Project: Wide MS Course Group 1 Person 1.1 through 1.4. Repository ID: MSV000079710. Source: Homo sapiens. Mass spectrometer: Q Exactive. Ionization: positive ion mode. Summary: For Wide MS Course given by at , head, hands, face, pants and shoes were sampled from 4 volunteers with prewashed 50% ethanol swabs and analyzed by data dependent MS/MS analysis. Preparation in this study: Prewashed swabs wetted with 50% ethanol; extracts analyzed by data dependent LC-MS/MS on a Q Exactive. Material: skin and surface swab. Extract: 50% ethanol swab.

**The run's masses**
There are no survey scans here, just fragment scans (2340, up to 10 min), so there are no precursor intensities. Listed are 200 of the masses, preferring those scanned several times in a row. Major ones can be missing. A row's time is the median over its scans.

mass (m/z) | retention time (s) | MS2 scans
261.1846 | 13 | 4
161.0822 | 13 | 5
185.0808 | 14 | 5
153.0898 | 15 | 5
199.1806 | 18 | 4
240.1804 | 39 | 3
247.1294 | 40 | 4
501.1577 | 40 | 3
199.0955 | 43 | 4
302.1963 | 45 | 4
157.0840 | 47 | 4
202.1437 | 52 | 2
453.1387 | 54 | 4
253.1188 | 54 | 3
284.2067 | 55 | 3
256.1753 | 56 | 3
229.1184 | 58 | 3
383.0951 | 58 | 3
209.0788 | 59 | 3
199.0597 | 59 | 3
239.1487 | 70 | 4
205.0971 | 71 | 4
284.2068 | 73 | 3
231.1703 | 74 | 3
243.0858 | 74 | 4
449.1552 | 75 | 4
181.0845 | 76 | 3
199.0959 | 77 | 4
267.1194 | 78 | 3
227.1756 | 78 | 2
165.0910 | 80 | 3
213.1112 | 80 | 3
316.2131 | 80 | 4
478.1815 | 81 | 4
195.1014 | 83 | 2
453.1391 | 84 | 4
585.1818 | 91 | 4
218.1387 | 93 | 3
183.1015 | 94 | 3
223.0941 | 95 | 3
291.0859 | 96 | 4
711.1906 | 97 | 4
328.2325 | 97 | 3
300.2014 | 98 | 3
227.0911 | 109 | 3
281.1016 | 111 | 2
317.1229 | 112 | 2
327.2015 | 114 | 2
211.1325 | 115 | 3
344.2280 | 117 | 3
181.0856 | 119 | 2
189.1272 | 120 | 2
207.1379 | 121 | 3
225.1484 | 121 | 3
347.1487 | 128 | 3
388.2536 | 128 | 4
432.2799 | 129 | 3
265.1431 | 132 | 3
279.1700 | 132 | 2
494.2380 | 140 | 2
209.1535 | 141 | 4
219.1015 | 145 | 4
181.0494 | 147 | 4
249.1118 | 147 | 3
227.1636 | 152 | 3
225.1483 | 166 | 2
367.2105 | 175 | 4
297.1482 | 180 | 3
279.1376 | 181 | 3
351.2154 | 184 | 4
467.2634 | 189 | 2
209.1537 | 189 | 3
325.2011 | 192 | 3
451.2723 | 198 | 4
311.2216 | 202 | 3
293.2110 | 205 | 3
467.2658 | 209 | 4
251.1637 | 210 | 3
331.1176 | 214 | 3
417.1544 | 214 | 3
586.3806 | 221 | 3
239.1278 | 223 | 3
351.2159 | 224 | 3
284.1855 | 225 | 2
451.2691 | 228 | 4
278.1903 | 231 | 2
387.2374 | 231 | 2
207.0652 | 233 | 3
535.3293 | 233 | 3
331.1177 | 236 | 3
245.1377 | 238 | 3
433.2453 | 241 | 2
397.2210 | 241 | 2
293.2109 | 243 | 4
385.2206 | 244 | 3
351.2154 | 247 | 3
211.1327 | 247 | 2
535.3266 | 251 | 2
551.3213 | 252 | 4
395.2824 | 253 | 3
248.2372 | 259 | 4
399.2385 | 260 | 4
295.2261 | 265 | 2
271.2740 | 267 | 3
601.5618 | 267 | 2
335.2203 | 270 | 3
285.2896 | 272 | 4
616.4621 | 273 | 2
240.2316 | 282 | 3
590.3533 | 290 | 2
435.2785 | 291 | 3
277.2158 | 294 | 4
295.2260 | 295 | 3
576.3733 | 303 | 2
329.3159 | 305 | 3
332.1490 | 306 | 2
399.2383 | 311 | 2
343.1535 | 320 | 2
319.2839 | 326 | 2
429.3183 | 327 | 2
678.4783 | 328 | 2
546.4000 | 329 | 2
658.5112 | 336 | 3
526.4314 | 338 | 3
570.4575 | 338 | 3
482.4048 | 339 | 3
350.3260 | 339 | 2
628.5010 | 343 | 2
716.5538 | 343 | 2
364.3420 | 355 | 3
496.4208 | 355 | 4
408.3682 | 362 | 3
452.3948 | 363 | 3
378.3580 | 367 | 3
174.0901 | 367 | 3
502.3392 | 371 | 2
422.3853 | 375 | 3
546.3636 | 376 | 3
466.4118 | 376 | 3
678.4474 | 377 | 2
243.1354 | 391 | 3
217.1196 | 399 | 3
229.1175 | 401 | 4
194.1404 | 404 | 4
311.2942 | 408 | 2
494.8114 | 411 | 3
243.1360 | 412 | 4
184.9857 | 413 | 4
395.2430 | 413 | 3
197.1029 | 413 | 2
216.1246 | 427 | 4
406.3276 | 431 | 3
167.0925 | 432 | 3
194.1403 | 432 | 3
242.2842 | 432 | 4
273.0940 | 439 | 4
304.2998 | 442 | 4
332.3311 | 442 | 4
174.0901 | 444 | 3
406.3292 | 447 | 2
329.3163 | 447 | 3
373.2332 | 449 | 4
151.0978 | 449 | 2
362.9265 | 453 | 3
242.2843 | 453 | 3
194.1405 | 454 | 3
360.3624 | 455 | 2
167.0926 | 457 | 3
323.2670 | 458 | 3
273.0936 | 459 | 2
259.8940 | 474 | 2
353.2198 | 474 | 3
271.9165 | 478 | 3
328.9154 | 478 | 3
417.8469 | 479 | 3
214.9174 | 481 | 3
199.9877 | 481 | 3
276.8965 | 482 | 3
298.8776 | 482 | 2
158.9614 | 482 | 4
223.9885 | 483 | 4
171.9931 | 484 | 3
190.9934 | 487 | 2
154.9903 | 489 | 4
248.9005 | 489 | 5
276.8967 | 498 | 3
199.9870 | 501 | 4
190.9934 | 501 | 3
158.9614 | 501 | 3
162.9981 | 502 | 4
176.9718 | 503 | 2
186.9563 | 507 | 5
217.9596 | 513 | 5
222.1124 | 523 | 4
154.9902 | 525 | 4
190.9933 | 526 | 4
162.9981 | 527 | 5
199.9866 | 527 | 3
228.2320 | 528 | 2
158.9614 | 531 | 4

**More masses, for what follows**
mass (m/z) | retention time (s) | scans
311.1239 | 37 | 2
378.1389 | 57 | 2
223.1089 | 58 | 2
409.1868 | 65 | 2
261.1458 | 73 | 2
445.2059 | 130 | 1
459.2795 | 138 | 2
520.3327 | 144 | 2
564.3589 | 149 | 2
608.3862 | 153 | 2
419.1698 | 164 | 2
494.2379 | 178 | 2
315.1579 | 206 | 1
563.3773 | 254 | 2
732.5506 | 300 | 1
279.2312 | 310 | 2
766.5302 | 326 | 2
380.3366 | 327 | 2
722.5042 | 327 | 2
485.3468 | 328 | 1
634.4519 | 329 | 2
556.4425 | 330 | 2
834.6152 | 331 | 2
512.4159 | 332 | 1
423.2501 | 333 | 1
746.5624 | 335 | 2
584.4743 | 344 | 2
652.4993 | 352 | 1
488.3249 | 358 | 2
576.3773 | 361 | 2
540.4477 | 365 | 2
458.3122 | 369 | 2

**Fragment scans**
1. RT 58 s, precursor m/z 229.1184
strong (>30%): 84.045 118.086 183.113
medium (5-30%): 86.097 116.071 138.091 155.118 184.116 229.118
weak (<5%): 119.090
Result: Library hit: Pyroglutamylvaline; C10H16N2O4; [M+H]+; CC(C)C(NC(=O)C1CCC(=O)N1)C(=O)O. Compound class: Organic acids and derivatives / Carboxylic acids and derivatives.
Peak assignments: 84.045: C4H6NO+; 86.097: C5H12N+; 116.071: C5H10NO2+; 118.086: C5H12NO2+; 138.091: C8H12NO+; 155.118: C8H15N2O+; 183.113: C9H15N2O2+; 229.118: precursor

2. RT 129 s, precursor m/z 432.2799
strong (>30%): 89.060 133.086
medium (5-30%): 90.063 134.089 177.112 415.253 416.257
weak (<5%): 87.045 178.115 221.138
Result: [M+NH4]+ of C18H38O10, probably Nonaethylene glycol, OCCOCCOCCOCCOCCOCCOCCOCCOCCO. Class: Organooxygen compounds.
Peak assignments: 87.045: C4H7O2+; 89.060: C4H9O2+; 133.086: C6H13O3+; 177.112: C8H17O4+; 415.253: C18H39O10+
Chance of each structure for C18H38O10 [M+NH4]+: Nonaethylene glycol, OCCOCCOCCOCCOCCOCCOCCOCCOCCO, p=0.88; other, p=0.12

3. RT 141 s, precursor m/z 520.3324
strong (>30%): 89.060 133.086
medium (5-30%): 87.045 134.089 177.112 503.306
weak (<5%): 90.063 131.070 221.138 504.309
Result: [M+NH4]+, C22H46O12, OCCOCCOCCOCCOCCOCCOCCOCCOCCOCCOCCO, undecaethylene glycol [level 2]. Compound class: Organic oxygen compounds / Organooxygen compounds.
Peak assignments: 87.045: C4H7O2+; 89.060: C4H9O2+; 131.070: C6H11O3+; 133.086: C6H13O3+; 177.112: C8H17O4+; 221.138: C10H21O5+; 503.306: C22H47O12+

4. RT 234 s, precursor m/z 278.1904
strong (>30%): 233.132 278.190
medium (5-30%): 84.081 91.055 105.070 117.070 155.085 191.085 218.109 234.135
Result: Amitriptyline, C20H23N, [M+H]+, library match (level 2). SMILES CN(C)CCC=C1c2ccccc2CCc2ccccc21. Compound class: Benzenoids > Dibenzocycloheptenes.
Peak assignments: 84.081: C5H10N+; 91.055: C7H7+ benzyl/tropylium; 105.070: C8H9+; 117.070: C9H9+; 155.085: C12H11+; 191.085: C15H11+; 218.109: C17H14+•; 233.132: C18H17+; 278.190: precursor

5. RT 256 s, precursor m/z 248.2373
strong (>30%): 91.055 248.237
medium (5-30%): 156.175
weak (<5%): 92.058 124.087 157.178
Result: [M]+ of C17H30N, probably Benzyl-dimethyl-octylammonium, CCCCCCCC[N+](C)(C)Cc1ccccc1. Class: Benzene and substituted derivatives.
Peak assignments: 91.055: C7H7+ benzyl/tropylium; 156.175: C10H22N+; 248.237: precursor
Chance of each structure for C17H30N [M]+: Benzyl-dimethyl-octylammonium, CCCCCCCC[N+](C)(C)Cc1ccccc1, p=0.75; other, p=0.25

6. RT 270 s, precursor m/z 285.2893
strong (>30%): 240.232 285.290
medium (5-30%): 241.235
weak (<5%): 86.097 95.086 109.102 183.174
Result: Likely N-[3-(Dimethylamino)propyl]dodecanamide, CCCCCCCCCCCC(=O)NCCCN(C)C or a close isomer (C17H36N2O, [M+H]+). Class: Fatty Acyls.
Peak assignments: 240.232: C15H30NO+; 285.290: precursor

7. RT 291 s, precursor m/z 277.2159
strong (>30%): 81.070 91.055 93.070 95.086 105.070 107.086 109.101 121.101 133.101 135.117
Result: [M+H]+ of C18H28O2. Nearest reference: FA 18:4; the fit is partial. The chain is known only by its carbons and double bonds. Belongs to fatty acid.
Peak assignments: 81.070: C6H9+; 91.055: C7H7+; 93.070: C7H9+; 95.086: C7H11+; 105.070: C8H9+; 107.086: C8H11+; 109.101: C8H13+; 121.101: C9H13+; 133.101: C10H13+; 135.117: C10H15+

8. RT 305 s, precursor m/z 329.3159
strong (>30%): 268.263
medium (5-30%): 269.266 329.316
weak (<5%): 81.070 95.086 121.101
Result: Likely N,N-dimethyl-3-(tetradecanoylamino)propan-1-amine oxide, CCCCCCCCCCCCCC(=O)NCCC[N+](C)(C)[O-] or a close isomer (C19H40N2O2, [M+H]+). Class: Fatty Acyls.
Peak assignments: 95.086: C7H11+; 268.263: C17H34NO+; 329.316: precursor

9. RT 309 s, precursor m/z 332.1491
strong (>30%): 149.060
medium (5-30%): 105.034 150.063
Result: C18H18O5, seen as [M+NH4]+; assigned to Diethylene glycol dibenzoate, O=C(OCCOCCOC(=O)c1ccccc1)c1ccccc1. Class: Benzene and substituted derivatives.
Peak assignments: 105.034: C7H5O+ benzoyl; 149.060: C9H9O2+
Chance of each structure for C18H18O5 [M+NH4]+: Diethylene glycol dibenzoate, O=C(OCCOCCOC(=O)c1ccccc1)c1ccccc1, p=0.97; other, p=0.03

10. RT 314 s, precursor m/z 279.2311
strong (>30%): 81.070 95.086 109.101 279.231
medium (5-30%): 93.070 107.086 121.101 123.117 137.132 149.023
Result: Likely the lipid FA 18:3 (C18H30O2, [M+H]+).
Peak assignments: 81.070: C6H9+; 93.070: C7H9+; 95.086: C7H11+; 107.086: C8H11+; 109.101: C8H13+; 121.101: C9H13+; 123.117: C9H15+; 137.132: C10H17+; 279.231: precursor

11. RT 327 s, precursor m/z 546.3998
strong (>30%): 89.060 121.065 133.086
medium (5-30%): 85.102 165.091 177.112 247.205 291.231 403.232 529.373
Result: Tentatively CCCCCCCCCc1ccc(OCCOCCOCCOCCOCCOCCOCCO)cc1 or a related isomer (C29H52O8, [M+NH4]+). Class: Benzene and substituted derivatives.
Peak assignments: 85.102: C6H13+; 121.065: C8H9O+; 165.091: C10H13O2+; 247.205: C17H27O+; 291.231: C19H31O2+; 403.232: C20H35O8+; 529.373: C29H53O8+
Chance of each structure for C29H52O8 [M+NH4]+: CCCCCCCCCc1ccc(OCCOCCOCCOCCOCCOCCOCCO)cc1, p=0.22; CCCCCCC(C)(C)c1ccc(OCCOCCOCCOCCOCCOCCOCCO)cc1, p=0.18; other, p=0.60

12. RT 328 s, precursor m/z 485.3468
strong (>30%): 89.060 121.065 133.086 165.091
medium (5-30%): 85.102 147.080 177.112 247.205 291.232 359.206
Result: Tentatively CCCCCCCCCc1ccc(OCCOCCOCCOCCOCCOCCO)cc1 or a related isomer (C27H48O7, [M+H]+). Class: Benzene and substituted derivatives.
Peak assignments: 85.102: C6H13+; 121.065: C8H9O+; 147.080: C10H11O+; 165.091: C10H13O2+; 247.205: C17H27O+; 291.232: C19H31O2+; 359.206: C18H31O7+
Chance of each structure for C27H48O7 [M+H]+: CCCCCCCCCc1ccc(OCCOCCOCCOCCOCCOCCO)cc1, p=0.12; CCCCCCC(C)(C)c1ccc(OCCOCCOCCOCCOCCOCCO)cc1, p=0.12; other, p=0.76

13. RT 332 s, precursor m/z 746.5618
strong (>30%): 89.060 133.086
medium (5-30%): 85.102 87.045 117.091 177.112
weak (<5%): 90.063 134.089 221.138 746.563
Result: Tentatively CCCCCCCCCCCCCOCCOCCOCCOCCOCCOCCOCCOCCOCCOCCOCCOCCO or a related isomer (C37H76O13, [M+NH4]+).
Peak assignments: 85.102: C6H13+; 87.045: C4H7O2+; 89.060: C4H9O2+; 117.091: C6H13O2+; 133.086: C6H13O3+; 177.112: C8H17O4+; 221.138: C10H21O5+; 746.563: precursor
Chance of each structure for C37H76O13 [M+NH4]+: CCCCCCCCCCCCCOCCOCCOCCOCCOCCOCCOCCOCCOCCOCCOCCOCCO, p=0.37; CC(C)CCCCCCCCCCOCCOCCOCCOCCOCCOCCOCCOCCOCCOCCOCCOCCO, p=0.04; other, p=0.59

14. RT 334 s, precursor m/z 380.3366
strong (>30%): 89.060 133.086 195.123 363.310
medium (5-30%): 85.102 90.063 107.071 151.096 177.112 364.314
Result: Likely 3,6,9,12-Tetraoxatetracosan-1-ol, CCCCCCCCCCCCOCCOCCOCCOCCO or a close isomer (C20H42O5, [M+NH4]+). Class: Organooxygen compounds.
Peak assignments: 85.102: C6H13+; 107.071: C4H11O3+; 151.096: C6H15O4+; 195.123: C8H19O5+; 363.310: C20H43O5+

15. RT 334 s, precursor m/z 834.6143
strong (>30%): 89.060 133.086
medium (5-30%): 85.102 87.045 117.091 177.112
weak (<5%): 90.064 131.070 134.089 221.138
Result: Tentatively CCCCCCCCCCCCCOCCOCCOCCOCCOCCOCCOCCOCCOCCOCCOCCOCCOCCOCCO or a related isomer (C41H84O15, [M+NH4]+). Class: Organooxygen compounds.
Peak assignments: 85.102: C6H13+; 87.045: C4H7O2+; 89.060: C4H9O2+; 117.091: C6H13O2+; 131.070: C6H11O3+; 133.086: C6H13O3+; 177.112: C8H17O4+
Chance of each structure for C41H84O15 [M+NH4]+: CCCCCCCCCCCCCOCCOCCOCCOCCOCCOCCOCCOCCOCCOCCOCCOCCOCCOCCO, p=0.37; CC(C)CCCCCCCCCCOCCOCCOCCOCCOCCOCCOCCOCCOCCOCCOCCOCCOCCOCCO, p=0.05; other, p=0.58

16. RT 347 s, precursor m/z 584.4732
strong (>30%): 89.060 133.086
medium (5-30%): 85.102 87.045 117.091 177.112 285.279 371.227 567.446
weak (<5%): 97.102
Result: Tentatively CCCCCCCCCCCCCCOCCOCCOCCOCCOCCOCCOCCOCCO or a related isomer (C30H62O9, [M+NH4]+). Class: Organooxygen compounds.
Peak assignments: 85.102: C6H13+; 87.045: C4H7O2+; 89.060: C4H9O2+; 97.102: C7H13+; 117.091: C6H13O2+; 133.086: C6H13O3+; 177.112: C8H17O4+; 285.279: C18H37O2+; 371.227: C16H35O9+; 567.446: C30H63O9+

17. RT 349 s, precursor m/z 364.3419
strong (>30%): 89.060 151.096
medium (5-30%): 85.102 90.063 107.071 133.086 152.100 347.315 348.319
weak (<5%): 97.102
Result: Tentatively 2-[2-(2-tetradecoxyethoxy)ethoxy]ethanol, CCCCCCCCCCCCCCOCCOCCOCCO or a related isomer (C20H42O4, [M+NH4]+). Class: Organooxygen compounds.
Peak assignments: 85.102: C6H13+; 107.071: C4H11O3+; 151.096: C6H15O4+; 347.315: C20H43O4+

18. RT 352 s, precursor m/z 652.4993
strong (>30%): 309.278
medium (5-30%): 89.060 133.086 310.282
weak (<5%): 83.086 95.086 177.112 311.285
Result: Tentatively CCCCCCCCC=CCCCCCCCC(=O)OCCOCCOCCOCCOCCOCCOCCOCCO or a related isomer (C34H66O10, [M+NH4]+). Class: Fatty Acyls.
Peak assignments: 309.278: C20H37O2+

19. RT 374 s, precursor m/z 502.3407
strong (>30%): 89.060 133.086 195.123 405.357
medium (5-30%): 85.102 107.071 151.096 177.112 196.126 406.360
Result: Tentatively CCCCCCCCCCCCCCCOCCOCCOCCOCCOS(=O)(=O)O or a related isomer (C23H48O8S, [M+NH4]+). Class: Organic sulfuric acids and derivatives.
Peak assignments: 85.102: C6H13+; 89.060: C4H9O2+; 107.071: C4H11O3+; 133.086: C6H13O3+; 151.096: C6H15O4+; 177.112: C8H17O4+; 195.123: C8H19O5+; 405.357: C23H49O5+

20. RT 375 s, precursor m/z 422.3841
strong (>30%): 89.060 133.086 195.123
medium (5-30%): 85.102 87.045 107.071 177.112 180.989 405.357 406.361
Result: Tentatively 2-[2-[2-(2-pentadecoxyethoxy)ethoxy]ethoxy]ethanol, CCCCCCCCCCCCCCCOCCOCCOCCOCCO or a related isomer (C23H48O5, [M+NH4]+). Class: Organooxygen compounds.
Peak assignments: 85.102: C6H13+; 87.045: C4H7O2+; 107.071: C4H11O3+; 195.123: C8H19O5+; 405.357: C23H49O5+

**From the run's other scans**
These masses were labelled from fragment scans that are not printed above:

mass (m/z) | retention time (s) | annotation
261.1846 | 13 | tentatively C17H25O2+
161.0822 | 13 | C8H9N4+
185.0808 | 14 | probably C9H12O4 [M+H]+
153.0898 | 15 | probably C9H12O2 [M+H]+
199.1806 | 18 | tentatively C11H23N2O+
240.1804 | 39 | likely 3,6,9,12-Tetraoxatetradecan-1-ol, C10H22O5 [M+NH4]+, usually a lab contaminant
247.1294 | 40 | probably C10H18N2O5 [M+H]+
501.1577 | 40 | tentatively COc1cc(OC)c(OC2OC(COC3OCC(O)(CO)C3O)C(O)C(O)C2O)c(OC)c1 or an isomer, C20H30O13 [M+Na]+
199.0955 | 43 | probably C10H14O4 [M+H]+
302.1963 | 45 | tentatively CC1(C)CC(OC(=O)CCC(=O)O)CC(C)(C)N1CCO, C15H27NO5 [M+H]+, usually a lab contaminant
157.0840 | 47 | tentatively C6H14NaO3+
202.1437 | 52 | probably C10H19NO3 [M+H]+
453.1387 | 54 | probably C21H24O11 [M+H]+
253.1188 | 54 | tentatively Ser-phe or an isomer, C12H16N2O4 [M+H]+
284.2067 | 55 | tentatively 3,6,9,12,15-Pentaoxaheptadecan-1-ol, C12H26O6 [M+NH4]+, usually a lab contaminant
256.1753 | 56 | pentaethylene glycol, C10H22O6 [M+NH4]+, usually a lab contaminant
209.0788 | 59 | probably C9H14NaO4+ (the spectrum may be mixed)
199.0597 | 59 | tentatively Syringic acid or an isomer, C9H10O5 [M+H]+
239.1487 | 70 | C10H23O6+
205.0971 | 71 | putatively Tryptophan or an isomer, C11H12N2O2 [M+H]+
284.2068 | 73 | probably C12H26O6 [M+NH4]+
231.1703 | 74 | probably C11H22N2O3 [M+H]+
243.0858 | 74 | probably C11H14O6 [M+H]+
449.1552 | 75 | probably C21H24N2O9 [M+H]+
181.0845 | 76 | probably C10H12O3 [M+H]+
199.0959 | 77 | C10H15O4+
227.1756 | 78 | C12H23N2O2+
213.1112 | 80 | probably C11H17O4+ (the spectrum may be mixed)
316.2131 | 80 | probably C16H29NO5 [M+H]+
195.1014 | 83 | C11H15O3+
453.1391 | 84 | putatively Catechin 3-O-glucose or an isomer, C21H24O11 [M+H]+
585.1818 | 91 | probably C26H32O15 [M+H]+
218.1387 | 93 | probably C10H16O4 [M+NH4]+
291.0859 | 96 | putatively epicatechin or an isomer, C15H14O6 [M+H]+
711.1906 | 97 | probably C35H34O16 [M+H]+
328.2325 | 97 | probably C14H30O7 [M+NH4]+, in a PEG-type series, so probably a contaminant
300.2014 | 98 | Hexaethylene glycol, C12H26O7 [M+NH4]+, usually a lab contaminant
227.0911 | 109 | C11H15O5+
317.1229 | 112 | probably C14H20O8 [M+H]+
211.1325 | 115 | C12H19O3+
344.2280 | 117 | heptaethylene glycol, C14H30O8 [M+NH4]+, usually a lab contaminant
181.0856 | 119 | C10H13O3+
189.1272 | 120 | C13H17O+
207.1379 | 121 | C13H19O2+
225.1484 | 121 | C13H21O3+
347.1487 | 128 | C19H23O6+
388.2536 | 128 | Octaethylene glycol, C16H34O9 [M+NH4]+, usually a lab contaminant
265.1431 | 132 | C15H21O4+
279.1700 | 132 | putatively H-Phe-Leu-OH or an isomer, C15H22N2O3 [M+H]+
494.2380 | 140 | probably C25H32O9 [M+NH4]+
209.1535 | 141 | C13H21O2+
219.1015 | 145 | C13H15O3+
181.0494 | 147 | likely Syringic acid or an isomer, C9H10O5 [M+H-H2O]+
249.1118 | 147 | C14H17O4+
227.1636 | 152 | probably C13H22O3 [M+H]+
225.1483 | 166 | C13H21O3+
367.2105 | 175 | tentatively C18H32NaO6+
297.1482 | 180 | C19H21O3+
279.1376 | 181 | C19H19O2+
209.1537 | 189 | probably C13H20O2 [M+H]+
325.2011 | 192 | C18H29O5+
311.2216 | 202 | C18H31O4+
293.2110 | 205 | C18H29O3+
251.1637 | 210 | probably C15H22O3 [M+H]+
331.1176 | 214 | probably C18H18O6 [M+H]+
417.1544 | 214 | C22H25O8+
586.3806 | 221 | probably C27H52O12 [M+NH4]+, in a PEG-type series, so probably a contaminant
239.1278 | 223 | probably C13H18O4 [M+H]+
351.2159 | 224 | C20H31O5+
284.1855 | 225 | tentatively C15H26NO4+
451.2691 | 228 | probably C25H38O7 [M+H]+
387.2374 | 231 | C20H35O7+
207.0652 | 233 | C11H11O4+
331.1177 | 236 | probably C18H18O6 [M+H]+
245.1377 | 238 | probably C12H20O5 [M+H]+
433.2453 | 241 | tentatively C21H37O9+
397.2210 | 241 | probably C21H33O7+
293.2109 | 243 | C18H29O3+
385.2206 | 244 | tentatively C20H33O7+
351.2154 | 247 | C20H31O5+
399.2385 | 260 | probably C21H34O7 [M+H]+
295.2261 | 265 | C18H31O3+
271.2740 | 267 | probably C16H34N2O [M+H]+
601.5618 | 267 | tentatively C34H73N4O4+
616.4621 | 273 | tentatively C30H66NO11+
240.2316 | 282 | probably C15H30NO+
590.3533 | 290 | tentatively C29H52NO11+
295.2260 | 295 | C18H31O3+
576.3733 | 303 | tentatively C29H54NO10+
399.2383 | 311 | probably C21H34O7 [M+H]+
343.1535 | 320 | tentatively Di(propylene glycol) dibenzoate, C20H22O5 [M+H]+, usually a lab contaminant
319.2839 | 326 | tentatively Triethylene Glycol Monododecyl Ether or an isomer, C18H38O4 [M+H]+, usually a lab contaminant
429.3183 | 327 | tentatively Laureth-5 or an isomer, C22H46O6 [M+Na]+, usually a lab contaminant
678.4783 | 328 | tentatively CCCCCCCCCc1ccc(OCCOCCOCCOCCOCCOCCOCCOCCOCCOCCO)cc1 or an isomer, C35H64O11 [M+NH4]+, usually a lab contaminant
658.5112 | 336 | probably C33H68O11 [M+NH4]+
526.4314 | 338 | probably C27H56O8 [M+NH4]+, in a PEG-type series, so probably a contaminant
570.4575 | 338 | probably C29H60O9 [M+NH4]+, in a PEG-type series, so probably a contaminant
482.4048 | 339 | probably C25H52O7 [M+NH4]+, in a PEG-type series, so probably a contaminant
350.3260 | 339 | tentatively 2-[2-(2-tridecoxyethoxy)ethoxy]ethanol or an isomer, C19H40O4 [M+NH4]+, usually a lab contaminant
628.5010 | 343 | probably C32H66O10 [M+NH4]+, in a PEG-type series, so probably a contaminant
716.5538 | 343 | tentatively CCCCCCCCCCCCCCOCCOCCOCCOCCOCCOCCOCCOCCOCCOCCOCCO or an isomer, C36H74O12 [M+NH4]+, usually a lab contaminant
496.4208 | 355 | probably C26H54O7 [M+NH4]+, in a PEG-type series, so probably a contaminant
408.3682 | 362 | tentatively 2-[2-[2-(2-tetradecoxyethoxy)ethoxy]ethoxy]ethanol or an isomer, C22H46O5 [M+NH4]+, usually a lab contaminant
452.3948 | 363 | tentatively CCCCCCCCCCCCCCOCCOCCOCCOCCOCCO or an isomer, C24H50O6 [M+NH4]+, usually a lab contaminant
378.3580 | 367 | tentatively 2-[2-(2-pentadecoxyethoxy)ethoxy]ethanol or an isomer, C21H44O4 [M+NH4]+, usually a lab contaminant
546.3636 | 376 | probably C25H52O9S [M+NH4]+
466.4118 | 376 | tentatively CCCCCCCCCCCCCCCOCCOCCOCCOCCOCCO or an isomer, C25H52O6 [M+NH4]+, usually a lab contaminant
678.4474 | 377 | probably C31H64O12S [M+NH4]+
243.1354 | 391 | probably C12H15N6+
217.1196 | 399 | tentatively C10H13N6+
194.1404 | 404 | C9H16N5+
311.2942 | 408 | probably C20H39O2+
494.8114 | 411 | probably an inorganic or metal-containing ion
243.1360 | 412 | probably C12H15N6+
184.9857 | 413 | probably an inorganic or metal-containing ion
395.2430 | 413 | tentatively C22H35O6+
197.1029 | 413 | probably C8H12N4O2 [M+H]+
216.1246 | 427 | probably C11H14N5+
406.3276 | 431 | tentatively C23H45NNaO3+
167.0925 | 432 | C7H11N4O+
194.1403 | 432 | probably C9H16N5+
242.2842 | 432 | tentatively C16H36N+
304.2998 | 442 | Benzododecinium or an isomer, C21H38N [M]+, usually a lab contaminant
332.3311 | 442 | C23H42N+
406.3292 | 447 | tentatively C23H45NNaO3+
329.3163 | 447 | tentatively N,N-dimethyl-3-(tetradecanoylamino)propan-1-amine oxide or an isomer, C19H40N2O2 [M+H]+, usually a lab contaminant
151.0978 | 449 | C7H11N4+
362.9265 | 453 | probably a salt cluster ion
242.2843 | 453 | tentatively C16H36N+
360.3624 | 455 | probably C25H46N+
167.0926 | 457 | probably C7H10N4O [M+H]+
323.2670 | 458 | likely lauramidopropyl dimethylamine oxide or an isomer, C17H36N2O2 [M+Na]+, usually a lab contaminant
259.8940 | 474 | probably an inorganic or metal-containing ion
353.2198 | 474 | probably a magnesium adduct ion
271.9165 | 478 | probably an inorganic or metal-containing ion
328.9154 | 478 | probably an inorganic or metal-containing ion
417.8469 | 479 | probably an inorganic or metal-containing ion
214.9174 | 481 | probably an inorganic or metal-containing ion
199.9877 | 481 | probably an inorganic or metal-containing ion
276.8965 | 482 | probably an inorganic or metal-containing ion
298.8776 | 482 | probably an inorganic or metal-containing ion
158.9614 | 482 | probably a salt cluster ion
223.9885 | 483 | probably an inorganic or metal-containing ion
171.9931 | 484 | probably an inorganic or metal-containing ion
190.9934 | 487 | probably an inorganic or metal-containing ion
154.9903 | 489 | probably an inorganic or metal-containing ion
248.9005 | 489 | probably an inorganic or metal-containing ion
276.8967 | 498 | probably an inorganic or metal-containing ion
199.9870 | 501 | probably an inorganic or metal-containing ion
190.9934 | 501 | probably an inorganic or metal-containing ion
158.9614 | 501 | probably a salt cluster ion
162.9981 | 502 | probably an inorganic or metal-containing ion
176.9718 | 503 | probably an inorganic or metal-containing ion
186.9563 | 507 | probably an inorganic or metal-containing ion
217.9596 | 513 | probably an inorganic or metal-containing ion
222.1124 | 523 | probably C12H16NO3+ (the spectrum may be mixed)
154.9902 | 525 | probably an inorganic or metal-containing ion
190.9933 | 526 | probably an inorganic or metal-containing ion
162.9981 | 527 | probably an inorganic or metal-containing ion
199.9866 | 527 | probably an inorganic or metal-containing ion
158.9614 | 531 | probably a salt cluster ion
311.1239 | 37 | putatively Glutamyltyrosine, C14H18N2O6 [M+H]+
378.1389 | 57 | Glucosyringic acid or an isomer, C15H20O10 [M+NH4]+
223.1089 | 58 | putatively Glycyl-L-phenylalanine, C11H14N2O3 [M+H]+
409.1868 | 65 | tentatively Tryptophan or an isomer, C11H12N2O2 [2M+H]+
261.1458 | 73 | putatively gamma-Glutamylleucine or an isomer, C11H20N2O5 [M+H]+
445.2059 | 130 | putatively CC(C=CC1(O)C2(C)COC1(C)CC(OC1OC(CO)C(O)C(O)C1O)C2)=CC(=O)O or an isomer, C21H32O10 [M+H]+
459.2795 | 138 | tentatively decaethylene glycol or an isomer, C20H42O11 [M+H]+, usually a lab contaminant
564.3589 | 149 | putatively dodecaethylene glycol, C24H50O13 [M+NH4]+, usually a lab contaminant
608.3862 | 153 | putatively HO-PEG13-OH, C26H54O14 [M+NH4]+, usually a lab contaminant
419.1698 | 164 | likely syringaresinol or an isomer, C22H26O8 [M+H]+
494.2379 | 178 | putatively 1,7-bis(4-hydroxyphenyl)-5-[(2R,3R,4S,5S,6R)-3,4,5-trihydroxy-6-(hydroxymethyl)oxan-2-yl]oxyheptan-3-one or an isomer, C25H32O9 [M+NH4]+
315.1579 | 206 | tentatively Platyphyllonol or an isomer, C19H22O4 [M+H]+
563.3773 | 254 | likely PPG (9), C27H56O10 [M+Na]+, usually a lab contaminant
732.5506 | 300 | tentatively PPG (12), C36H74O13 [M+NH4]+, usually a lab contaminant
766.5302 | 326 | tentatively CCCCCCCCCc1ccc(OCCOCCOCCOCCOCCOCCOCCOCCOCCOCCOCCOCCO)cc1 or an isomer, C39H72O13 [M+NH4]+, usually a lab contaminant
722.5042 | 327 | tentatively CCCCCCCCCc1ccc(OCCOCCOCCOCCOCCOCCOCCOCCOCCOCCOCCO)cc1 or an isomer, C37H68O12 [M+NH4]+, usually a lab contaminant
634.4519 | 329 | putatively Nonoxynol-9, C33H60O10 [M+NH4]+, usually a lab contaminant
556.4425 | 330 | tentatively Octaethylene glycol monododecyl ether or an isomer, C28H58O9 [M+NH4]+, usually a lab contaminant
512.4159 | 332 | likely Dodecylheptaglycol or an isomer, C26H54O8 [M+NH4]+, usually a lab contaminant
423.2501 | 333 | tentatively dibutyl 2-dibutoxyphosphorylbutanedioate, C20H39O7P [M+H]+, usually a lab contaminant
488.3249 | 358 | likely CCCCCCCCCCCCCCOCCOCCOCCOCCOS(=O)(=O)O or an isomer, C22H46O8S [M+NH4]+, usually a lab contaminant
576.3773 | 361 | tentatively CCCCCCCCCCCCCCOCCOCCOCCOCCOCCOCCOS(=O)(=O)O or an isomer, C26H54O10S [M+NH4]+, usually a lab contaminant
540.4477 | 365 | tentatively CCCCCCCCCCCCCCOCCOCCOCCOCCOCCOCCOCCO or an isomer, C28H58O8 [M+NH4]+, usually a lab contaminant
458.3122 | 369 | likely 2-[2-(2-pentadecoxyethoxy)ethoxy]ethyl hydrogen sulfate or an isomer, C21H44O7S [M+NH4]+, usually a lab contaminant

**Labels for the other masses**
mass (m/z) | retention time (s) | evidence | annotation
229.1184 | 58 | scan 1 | putatively Pyroglutamylvaline, C10H16N2O4 [M+H]+
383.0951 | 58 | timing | probably [M+Na]+ of the molecule that gives 378.1389 (Glucosyringic acid or an isomer)
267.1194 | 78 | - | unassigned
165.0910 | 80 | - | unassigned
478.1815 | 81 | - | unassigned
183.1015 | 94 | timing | probably [M+H-H2O]+ of the molecule that gives 218.1387 (C10H16O4)
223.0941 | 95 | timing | probably [M+Na]+ of the molecule that gives 218.1387 (C10H16O4)
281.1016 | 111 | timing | probably [M+H-2H2O]+ of the molecule that gives 317.1229 (C14H20O8)
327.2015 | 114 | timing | probably [M+H]+ of the molecule that gives 344.2280 (heptaethylene glycol), usually a lab contaminant
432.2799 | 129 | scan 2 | likely Nonaethylene glycol, C18H38O10 [M+NH4]+, usually a lab contaminant
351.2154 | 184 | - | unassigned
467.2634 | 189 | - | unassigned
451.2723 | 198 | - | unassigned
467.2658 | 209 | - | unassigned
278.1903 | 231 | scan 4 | putatively Amitriptyline, C20H23N [M+H]+
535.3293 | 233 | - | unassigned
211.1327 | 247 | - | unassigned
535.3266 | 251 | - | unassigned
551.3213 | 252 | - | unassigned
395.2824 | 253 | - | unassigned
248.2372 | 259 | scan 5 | likely Benzyl-dimethyl-octylammonium, C17H30N [M]+, usually a lab contaminant
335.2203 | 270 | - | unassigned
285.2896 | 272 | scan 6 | likely N-[3-(Dimethylamino)propyl]dodecanamide or an isomer, C17H36N2O [M+H]+, usually a lab contaminant
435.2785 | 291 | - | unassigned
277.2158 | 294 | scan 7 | tentatively FA 18:4 or an isomer, C18H28O2 [M+H]+
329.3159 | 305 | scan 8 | likely N,N-dimethyl-3-(tetradecanoylamino)propan-1-amine oxide or an isomer, C19H40N2O2 [M+H]+, usually a lab contaminant
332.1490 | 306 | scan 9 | Diethylene glycol dibenzoate, C18H18O5 [M+NH4]+, usually a lab contaminant
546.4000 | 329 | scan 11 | tentatively CCCCCCCCCc1ccc(OCCOCCOCCOCCOCCOCCOCCO)cc1 or an isomer, C29H52O8 [M+NH4]+, usually a lab contaminant
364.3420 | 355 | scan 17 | tentatively 2-[2-(2-tetradecoxyethoxy)ethoxy]ethanol or an isomer, C20H42O4 [M+NH4]+, usually a lab contaminant
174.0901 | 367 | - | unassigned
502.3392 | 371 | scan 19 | tentatively CCCCCCCCCCCCCCCOCCOCCOCCOCCOS(=O)(=O)O or an isomer, C23H48O8S [M+NH4]+, usually a lab contaminant
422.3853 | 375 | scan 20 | tentatively 2-[2-[2-(2-pentadecoxyethoxy)ethoxy]ethoxy]ethanol or an isomer, C23H48O5 [M+NH4]+, usually a lab contaminant
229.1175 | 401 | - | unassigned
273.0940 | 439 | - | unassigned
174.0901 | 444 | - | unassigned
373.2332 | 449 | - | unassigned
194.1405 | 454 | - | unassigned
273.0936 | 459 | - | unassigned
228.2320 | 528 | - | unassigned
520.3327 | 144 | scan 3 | putatively undecaethylene glycol, C22H46O12 [M+NH4]+, usually a lab contaminant
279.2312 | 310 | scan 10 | likely FA 18:3, C18H30O2 [M+H]+
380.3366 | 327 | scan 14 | likely 3,6,9,12-Tetraoxatetracosan-1-ol or an isomer, C20H42O5 [M+NH4]+, usually a lab contaminant
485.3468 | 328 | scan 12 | tentatively CCCCCCCCCc1ccc(OCCOCCOCCOCCOCCOCCO)cc1 or an isomer, C27H48O7 [M+H]+, usually a lab contaminant
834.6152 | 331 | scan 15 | tentatively CCCCCCCCCCCCCOCCOCCOCCOCCOCCOCCOCCOCCOCCOCCOCCOCCOCCOCCO or an isomer, C41H84O15 [M+NH4]+, usually a lab contaminant
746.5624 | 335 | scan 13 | tentatively CCCCCCCCCCCCCOCCOCCOCCOCCOCCOCCOCCOCCOCCOCCOCCOCCO or an isomer, C37H76O13 [M+NH4]+, usually a lab contaminant
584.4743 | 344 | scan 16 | tentatively CCCCCCCCCCCCCCOCCOCCOCCOCCOCCOCCOCCOCCO or an isomer, C30H62O9 [M+NH4]+, usually a lab contaminant
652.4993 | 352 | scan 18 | tentatively CCCCCCCCC=CCCCCCCCC(=O)OCCOCCOCCOCCOCCOCCOCCOCCO or an isomer, C34H66O10 [M+NH4]+, usually a lab contaminant

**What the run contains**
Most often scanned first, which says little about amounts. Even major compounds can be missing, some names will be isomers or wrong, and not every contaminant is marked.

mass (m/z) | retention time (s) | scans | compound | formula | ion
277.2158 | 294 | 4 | tentatively FA 18:4 or an isomer | C18H28O2 | [M+H]+
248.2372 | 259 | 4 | likely Benzyl-dimethyl-octylammonium, usually a lab contaminant | C17H30N | [M]+
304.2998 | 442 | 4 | Benzododecinium or an isomer, usually a lab contaminant | C21H38N | [M]+
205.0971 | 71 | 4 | putatively Tryptophan or an isomer | C11H12N2O2 | [M+H]+
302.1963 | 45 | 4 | tentatively CC1(C)CC(OC(=O)CCC(=O)O)CC(C)(C)N1CCO, usually a lab contaminant | C15H27NO5 | [M+H]+
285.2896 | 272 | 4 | likely N-[3-(Dimethylamino)propyl]dodecanamide or an isomer, usually a lab contaminant | C17H36N2O | [M+H]+
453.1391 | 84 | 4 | putatively Catechin 3-O-glucose or an isomer | C21H24O11 | [M+H]+
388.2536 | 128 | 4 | Octaethylene glycol, usually a lab contaminant | C16H34O9 | [M+NH4]+
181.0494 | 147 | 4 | likely Syringic acid or an isomer | C9H10O5 | [M+H-H2O]+
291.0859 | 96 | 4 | putatively epicatechin or an isomer | C15H14O6 | [M+H]+
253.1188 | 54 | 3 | tentatively Ser-phe or an isomer | C12H16N2O4 | [M+H]+
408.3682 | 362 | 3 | tentatively 2-[2-[2-(2-tetradecoxyethoxy)ethoxy]ethoxy]ethanol or an isomer, usually a lab contaminant | C22H46O5 | [M+NH4]+
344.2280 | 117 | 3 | heptaethylene glycol, usually a lab contaminant | C14H30O8 | [M+NH4]+
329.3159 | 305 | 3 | likely N,N-dimethyl-3-(tetradecanoylamino)propan-1-amine oxide or an isomer, usually a lab contaminant | C19H40N2O2 | [M+H]+
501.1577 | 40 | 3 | tentatively COc1cc(OC)c(OC2OC(COC3OCC(O)(CO)C3O)C(O)C(O)C2O)c(OC)c1 or an isomer | C20H30O13 | [M+Na]+
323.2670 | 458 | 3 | likely lauramidopropyl dimethylamine oxide or an isomer, usually a lab contaminant | C17H36N2O2 | [M+Na]+
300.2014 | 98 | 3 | Hexaethylene glycol, usually a lab contaminant | C12H26O7 | [M+NH4]+
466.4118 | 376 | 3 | tentatively CCCCCCCCCCCCCCCOCCOCCOCCOCCOCCO or an isomer, usually a lab contaminant | C25H52O6 | [M+NH4]+
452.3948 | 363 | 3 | tentatively CCCCCCCCCCCCCCOCCOCCOCCOCCOCCO or an isomer, usually a lab contaminant | C24H50O6 | [M+NH4]+
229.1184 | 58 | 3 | putatively Pyroglutamylvaline | C10H16N2O4 | [M+H]+
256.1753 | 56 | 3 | pentaethylene glycol, usually a lab contaminant | C10H22O6 | [M+NH4]+
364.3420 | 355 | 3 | tentatively 2-[2-(2-tetradecoxyethoxy)ethoxy]ethanol or an isomer, usually a lab contaminant | C20H42O4 | [M+NH4]+
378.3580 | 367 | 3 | tentatively 2-[2-(2-pentadecoxyethoxy)ethoxy]ethanol or an isomer, usually a lab contaminant | C21H44O4 | [M+NH4]+
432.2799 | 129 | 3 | likely Nonaethylene glycol, usually a lab contaminant | C18H38O10 | [M+NH4]+
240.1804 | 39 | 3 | likely 3,6,9,12-Tetraoxatetradecan-1-ol, usually a lab contaminant | C10H22O5 | [M+NH4]+
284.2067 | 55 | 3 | tentatively 3,6,9,12,15-Pentaoxaheptadecan-1-ol, usually a lab contaminant | C12H26O6 | [M+NH4]+
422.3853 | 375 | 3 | tentatively 2-[2-[2-(2-pentadecoxyethoxy)ethoxy]ethoxy]ethanol or an isomer, usually a lab contaminant | C23H48O5 | [M+NH4]+
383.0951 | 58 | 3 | Glucosyringic acid or an isomer | C15H20O10 | probably [M+Na]+
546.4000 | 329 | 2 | tentatively CCCCCCCCCc1ccc(OCCOCCOCCOCCOCCOCCOCCO)cc1 or an isomer, usually a lab contaminant | C29H52O8 | [M+NH4]+
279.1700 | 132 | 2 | putatively H-Phe-Leu-OH or an isomer | C15H22N2O3 | [M+H]+
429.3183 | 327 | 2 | tentatively Laureth-5 or an isomer, usually a lab contaminant | C22H46O6 | [M+Na]+
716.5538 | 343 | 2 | tentatively CCCCCCCCCCCCCCOCCOCCOCCOCCOCCOCCOCCOCCOCCOCCOCCO or an isomer, usually a lab contaminant | C36H74O12 | [M+NH4]+
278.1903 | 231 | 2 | putatively Amitriptyline | C20H23N | [M+H]+
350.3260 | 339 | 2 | tentatively 2-[2-(2-tridecoxyethoxy)ethoxy]ethanol or an isomer, usually a lab contaminant | C19H40O4 | [M+NH4]+
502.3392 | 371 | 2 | tentatively CCCCCCCCCCCCCCCOCCOCCOCCOCCOS(=O)(=O)O or an isomer, usually a lab contaminant | C23H48O8S | [M+NH4]+
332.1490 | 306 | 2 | Diethylene glycol dibenzoate, usually a lab contaminant | C18H18O5 | [M+NH4]+
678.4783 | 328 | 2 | tentatively CCCCCCCCCc1ccc(OCCOCCOCCOCCOCCOCCOCCOCCOCCOCCO)cc1 or an isomer, usually a lab contaminant | C35H64O11 | [M+NH4]+
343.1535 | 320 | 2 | tentatively Di(propylene glycol) dibenzoate, usually a lab contaminant | C20H22O5 | [M+H]+
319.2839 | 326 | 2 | tentatively Triethylene Glycol Monododecyl Ether or an isomer, usually a lab contaminant | C18H38O4 | [M+H]+
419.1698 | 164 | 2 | likely syringaresinol or an isomer | C22H26O8 | [M+H]+
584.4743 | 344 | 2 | tentatively CCCCCCCCCCCCCCOCCOCCOCCOCCOCCOCCOCCOCCO or an isomer, usually a lab contaminant | C30H62O9 | [M+NH4]+
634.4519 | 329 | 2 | putatively Nonoxynol-9, usually a lab contaminant | C33H60O10 | [M+NH4]+
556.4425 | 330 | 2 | tentatively Octaethylene glycol monododecyl ether or an isomer, usually a lab contaminant | C28H58O9 | [M+NH4]+
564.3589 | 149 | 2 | putatively dodecaethylene glycol, usually a lab contaminant | C24H50O13 | [M+NH4]+
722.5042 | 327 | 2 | tentatively CCCCCCCCCc1ccc(OCCOCCOCCOCCOCCOCCOCCOCCOCCOCCOCCO)cc1 or an isomer, usually a lab contaminant | C37H68O12 | [M+NH4]+
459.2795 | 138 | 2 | tentatively decaethylene glycol or an isomer, usually a lab contaminant | C20H42O11 | [M+H]+
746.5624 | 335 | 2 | tentatively CCCCCCCCCCCCCOCCOCCOCCOCCOCCOCCOCCOCCOCCOCCOCCOCCO or an isomer, usually a lab contaminant | C37H76O13 | [M+NH4]+
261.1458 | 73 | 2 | putatively gamma-Glutamylleucine or an isomer | C11H20N2O5 | [M+H]+
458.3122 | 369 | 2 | likely 2-[2-(2-pentadecoxyethoxy)ethoxy]ethyl hydrogen sulfate or an isomer, usually a lab contaminant | C21H44O7S | [M+NH4]+
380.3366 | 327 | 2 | likely 3,6,9,12-Tetraoxatetracosan-1-ol or an isomer, usually a lab contaminant | C20H42O5 | [M+NH4]+
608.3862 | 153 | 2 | putatively HO-PEG13-OH, usually a lab contaminant | C26H54O14 | [M+NH4]+
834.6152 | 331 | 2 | tentatively CCCCCCCCCCCCCOCCOCCOCCOCCOCCOCCOCCOCCOCCOCCOCCOCCOCCOCCO or an isomer, usually a lab contaminant | C41H84O15 | [M+NH4]+
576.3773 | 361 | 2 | tentatively CCCCCCCCCCCCCCOCCOCCOCCOCCOCCOCCOS(=O)(=O)O or an isomer, usually a lab contaminant | C26H54O10S | [M+NH4]+
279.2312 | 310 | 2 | likely FA 18:3 | C18H30O2 | [M+H]+
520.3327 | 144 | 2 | putatively undecaethylene glycol, usually a lab contaminant | C22H46O12 | [M+NH4]+
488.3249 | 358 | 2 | likely CCCCCCCCCCCCCCOCCOCCOCCOCCOS(=O)(=O)O or an isomer, usually a lab contaminant | C22H46O8S | [M+NH4]+
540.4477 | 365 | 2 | tentatively CCCCCCCCCCCCCCOCCOCCOCCOCCOCCOCCOCCO or an isomer, usually a lab contaminant | C28H58O8 | [M+NH4]+
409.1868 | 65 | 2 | tentatively Tryptophan or an isomer | C11H12N2O2 | [2M+H]+
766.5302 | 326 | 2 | tentatively CCCCCCCCCc1ccc(OCCOCCOCCOCCOCCOCCOCCOCCOCCOCCOCCOCCO)cc1 or an isomer, usually a lab contaminant | C39H72O13 | [M+NH4]+
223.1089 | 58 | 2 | putatively Glycyl-L-phenylalanine | C11H14N2O3 | [M+H]+
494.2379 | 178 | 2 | putatively 1,7-bis(4-hydroxyphenyl)-5-[(2R,3R,4S,5S,6R)-3,4,5-trihydroxy-6-(hydroxymethyl)oxan-2-yl]oxyheptan-3-one or an isomer | C25H32O9 | [M+NH4]+
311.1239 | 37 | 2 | putatively Glutamyltyrosine | C14H18N2O6 | [M+H]+
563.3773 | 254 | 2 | likely PPG (9), usually a lab contaminant | C27H56O10 | [M+Na]+
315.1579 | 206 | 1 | tentatively Platyphyllonol or an isomer | C19H22O4 | [M+H]+
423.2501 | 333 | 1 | tentatively dibutyl 2-dibutoxyphosphorylbutanedioate, usually a lab contaminant | C20H39O7P | [M+H]+
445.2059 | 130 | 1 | putatively CC(C=CC1(O)C2(C)COC1(C)CC(OC1OC(CO)C(O)C(O)C1O)C2)=CC(=O)O or an isomer | C21H32O10 | [M+H]+
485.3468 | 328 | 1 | tentatively CCCCCCCCCc1ccc(OCCOCCOCCOCCOCCOCCO)cc1 or an isomer, usually a lab contaminant | C27H48O7 | [M+H]+
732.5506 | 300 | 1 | tentatively PPG (12), usually a lab contaminant | C36H74O13 | [M+NH4]+
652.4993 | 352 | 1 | tentatively CCCCCCCCC=CCCCCCCCC(=O)OCCOCCOCCOCCOCCOCCOCCOCCO or an isomer, usually a lab contaminant | C34H66O10 | [M+NH4]+
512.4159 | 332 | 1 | likely Dodecylheptaglycol or an isomer, usually a lab contaminant | C26H54O8 | [M+NH4]+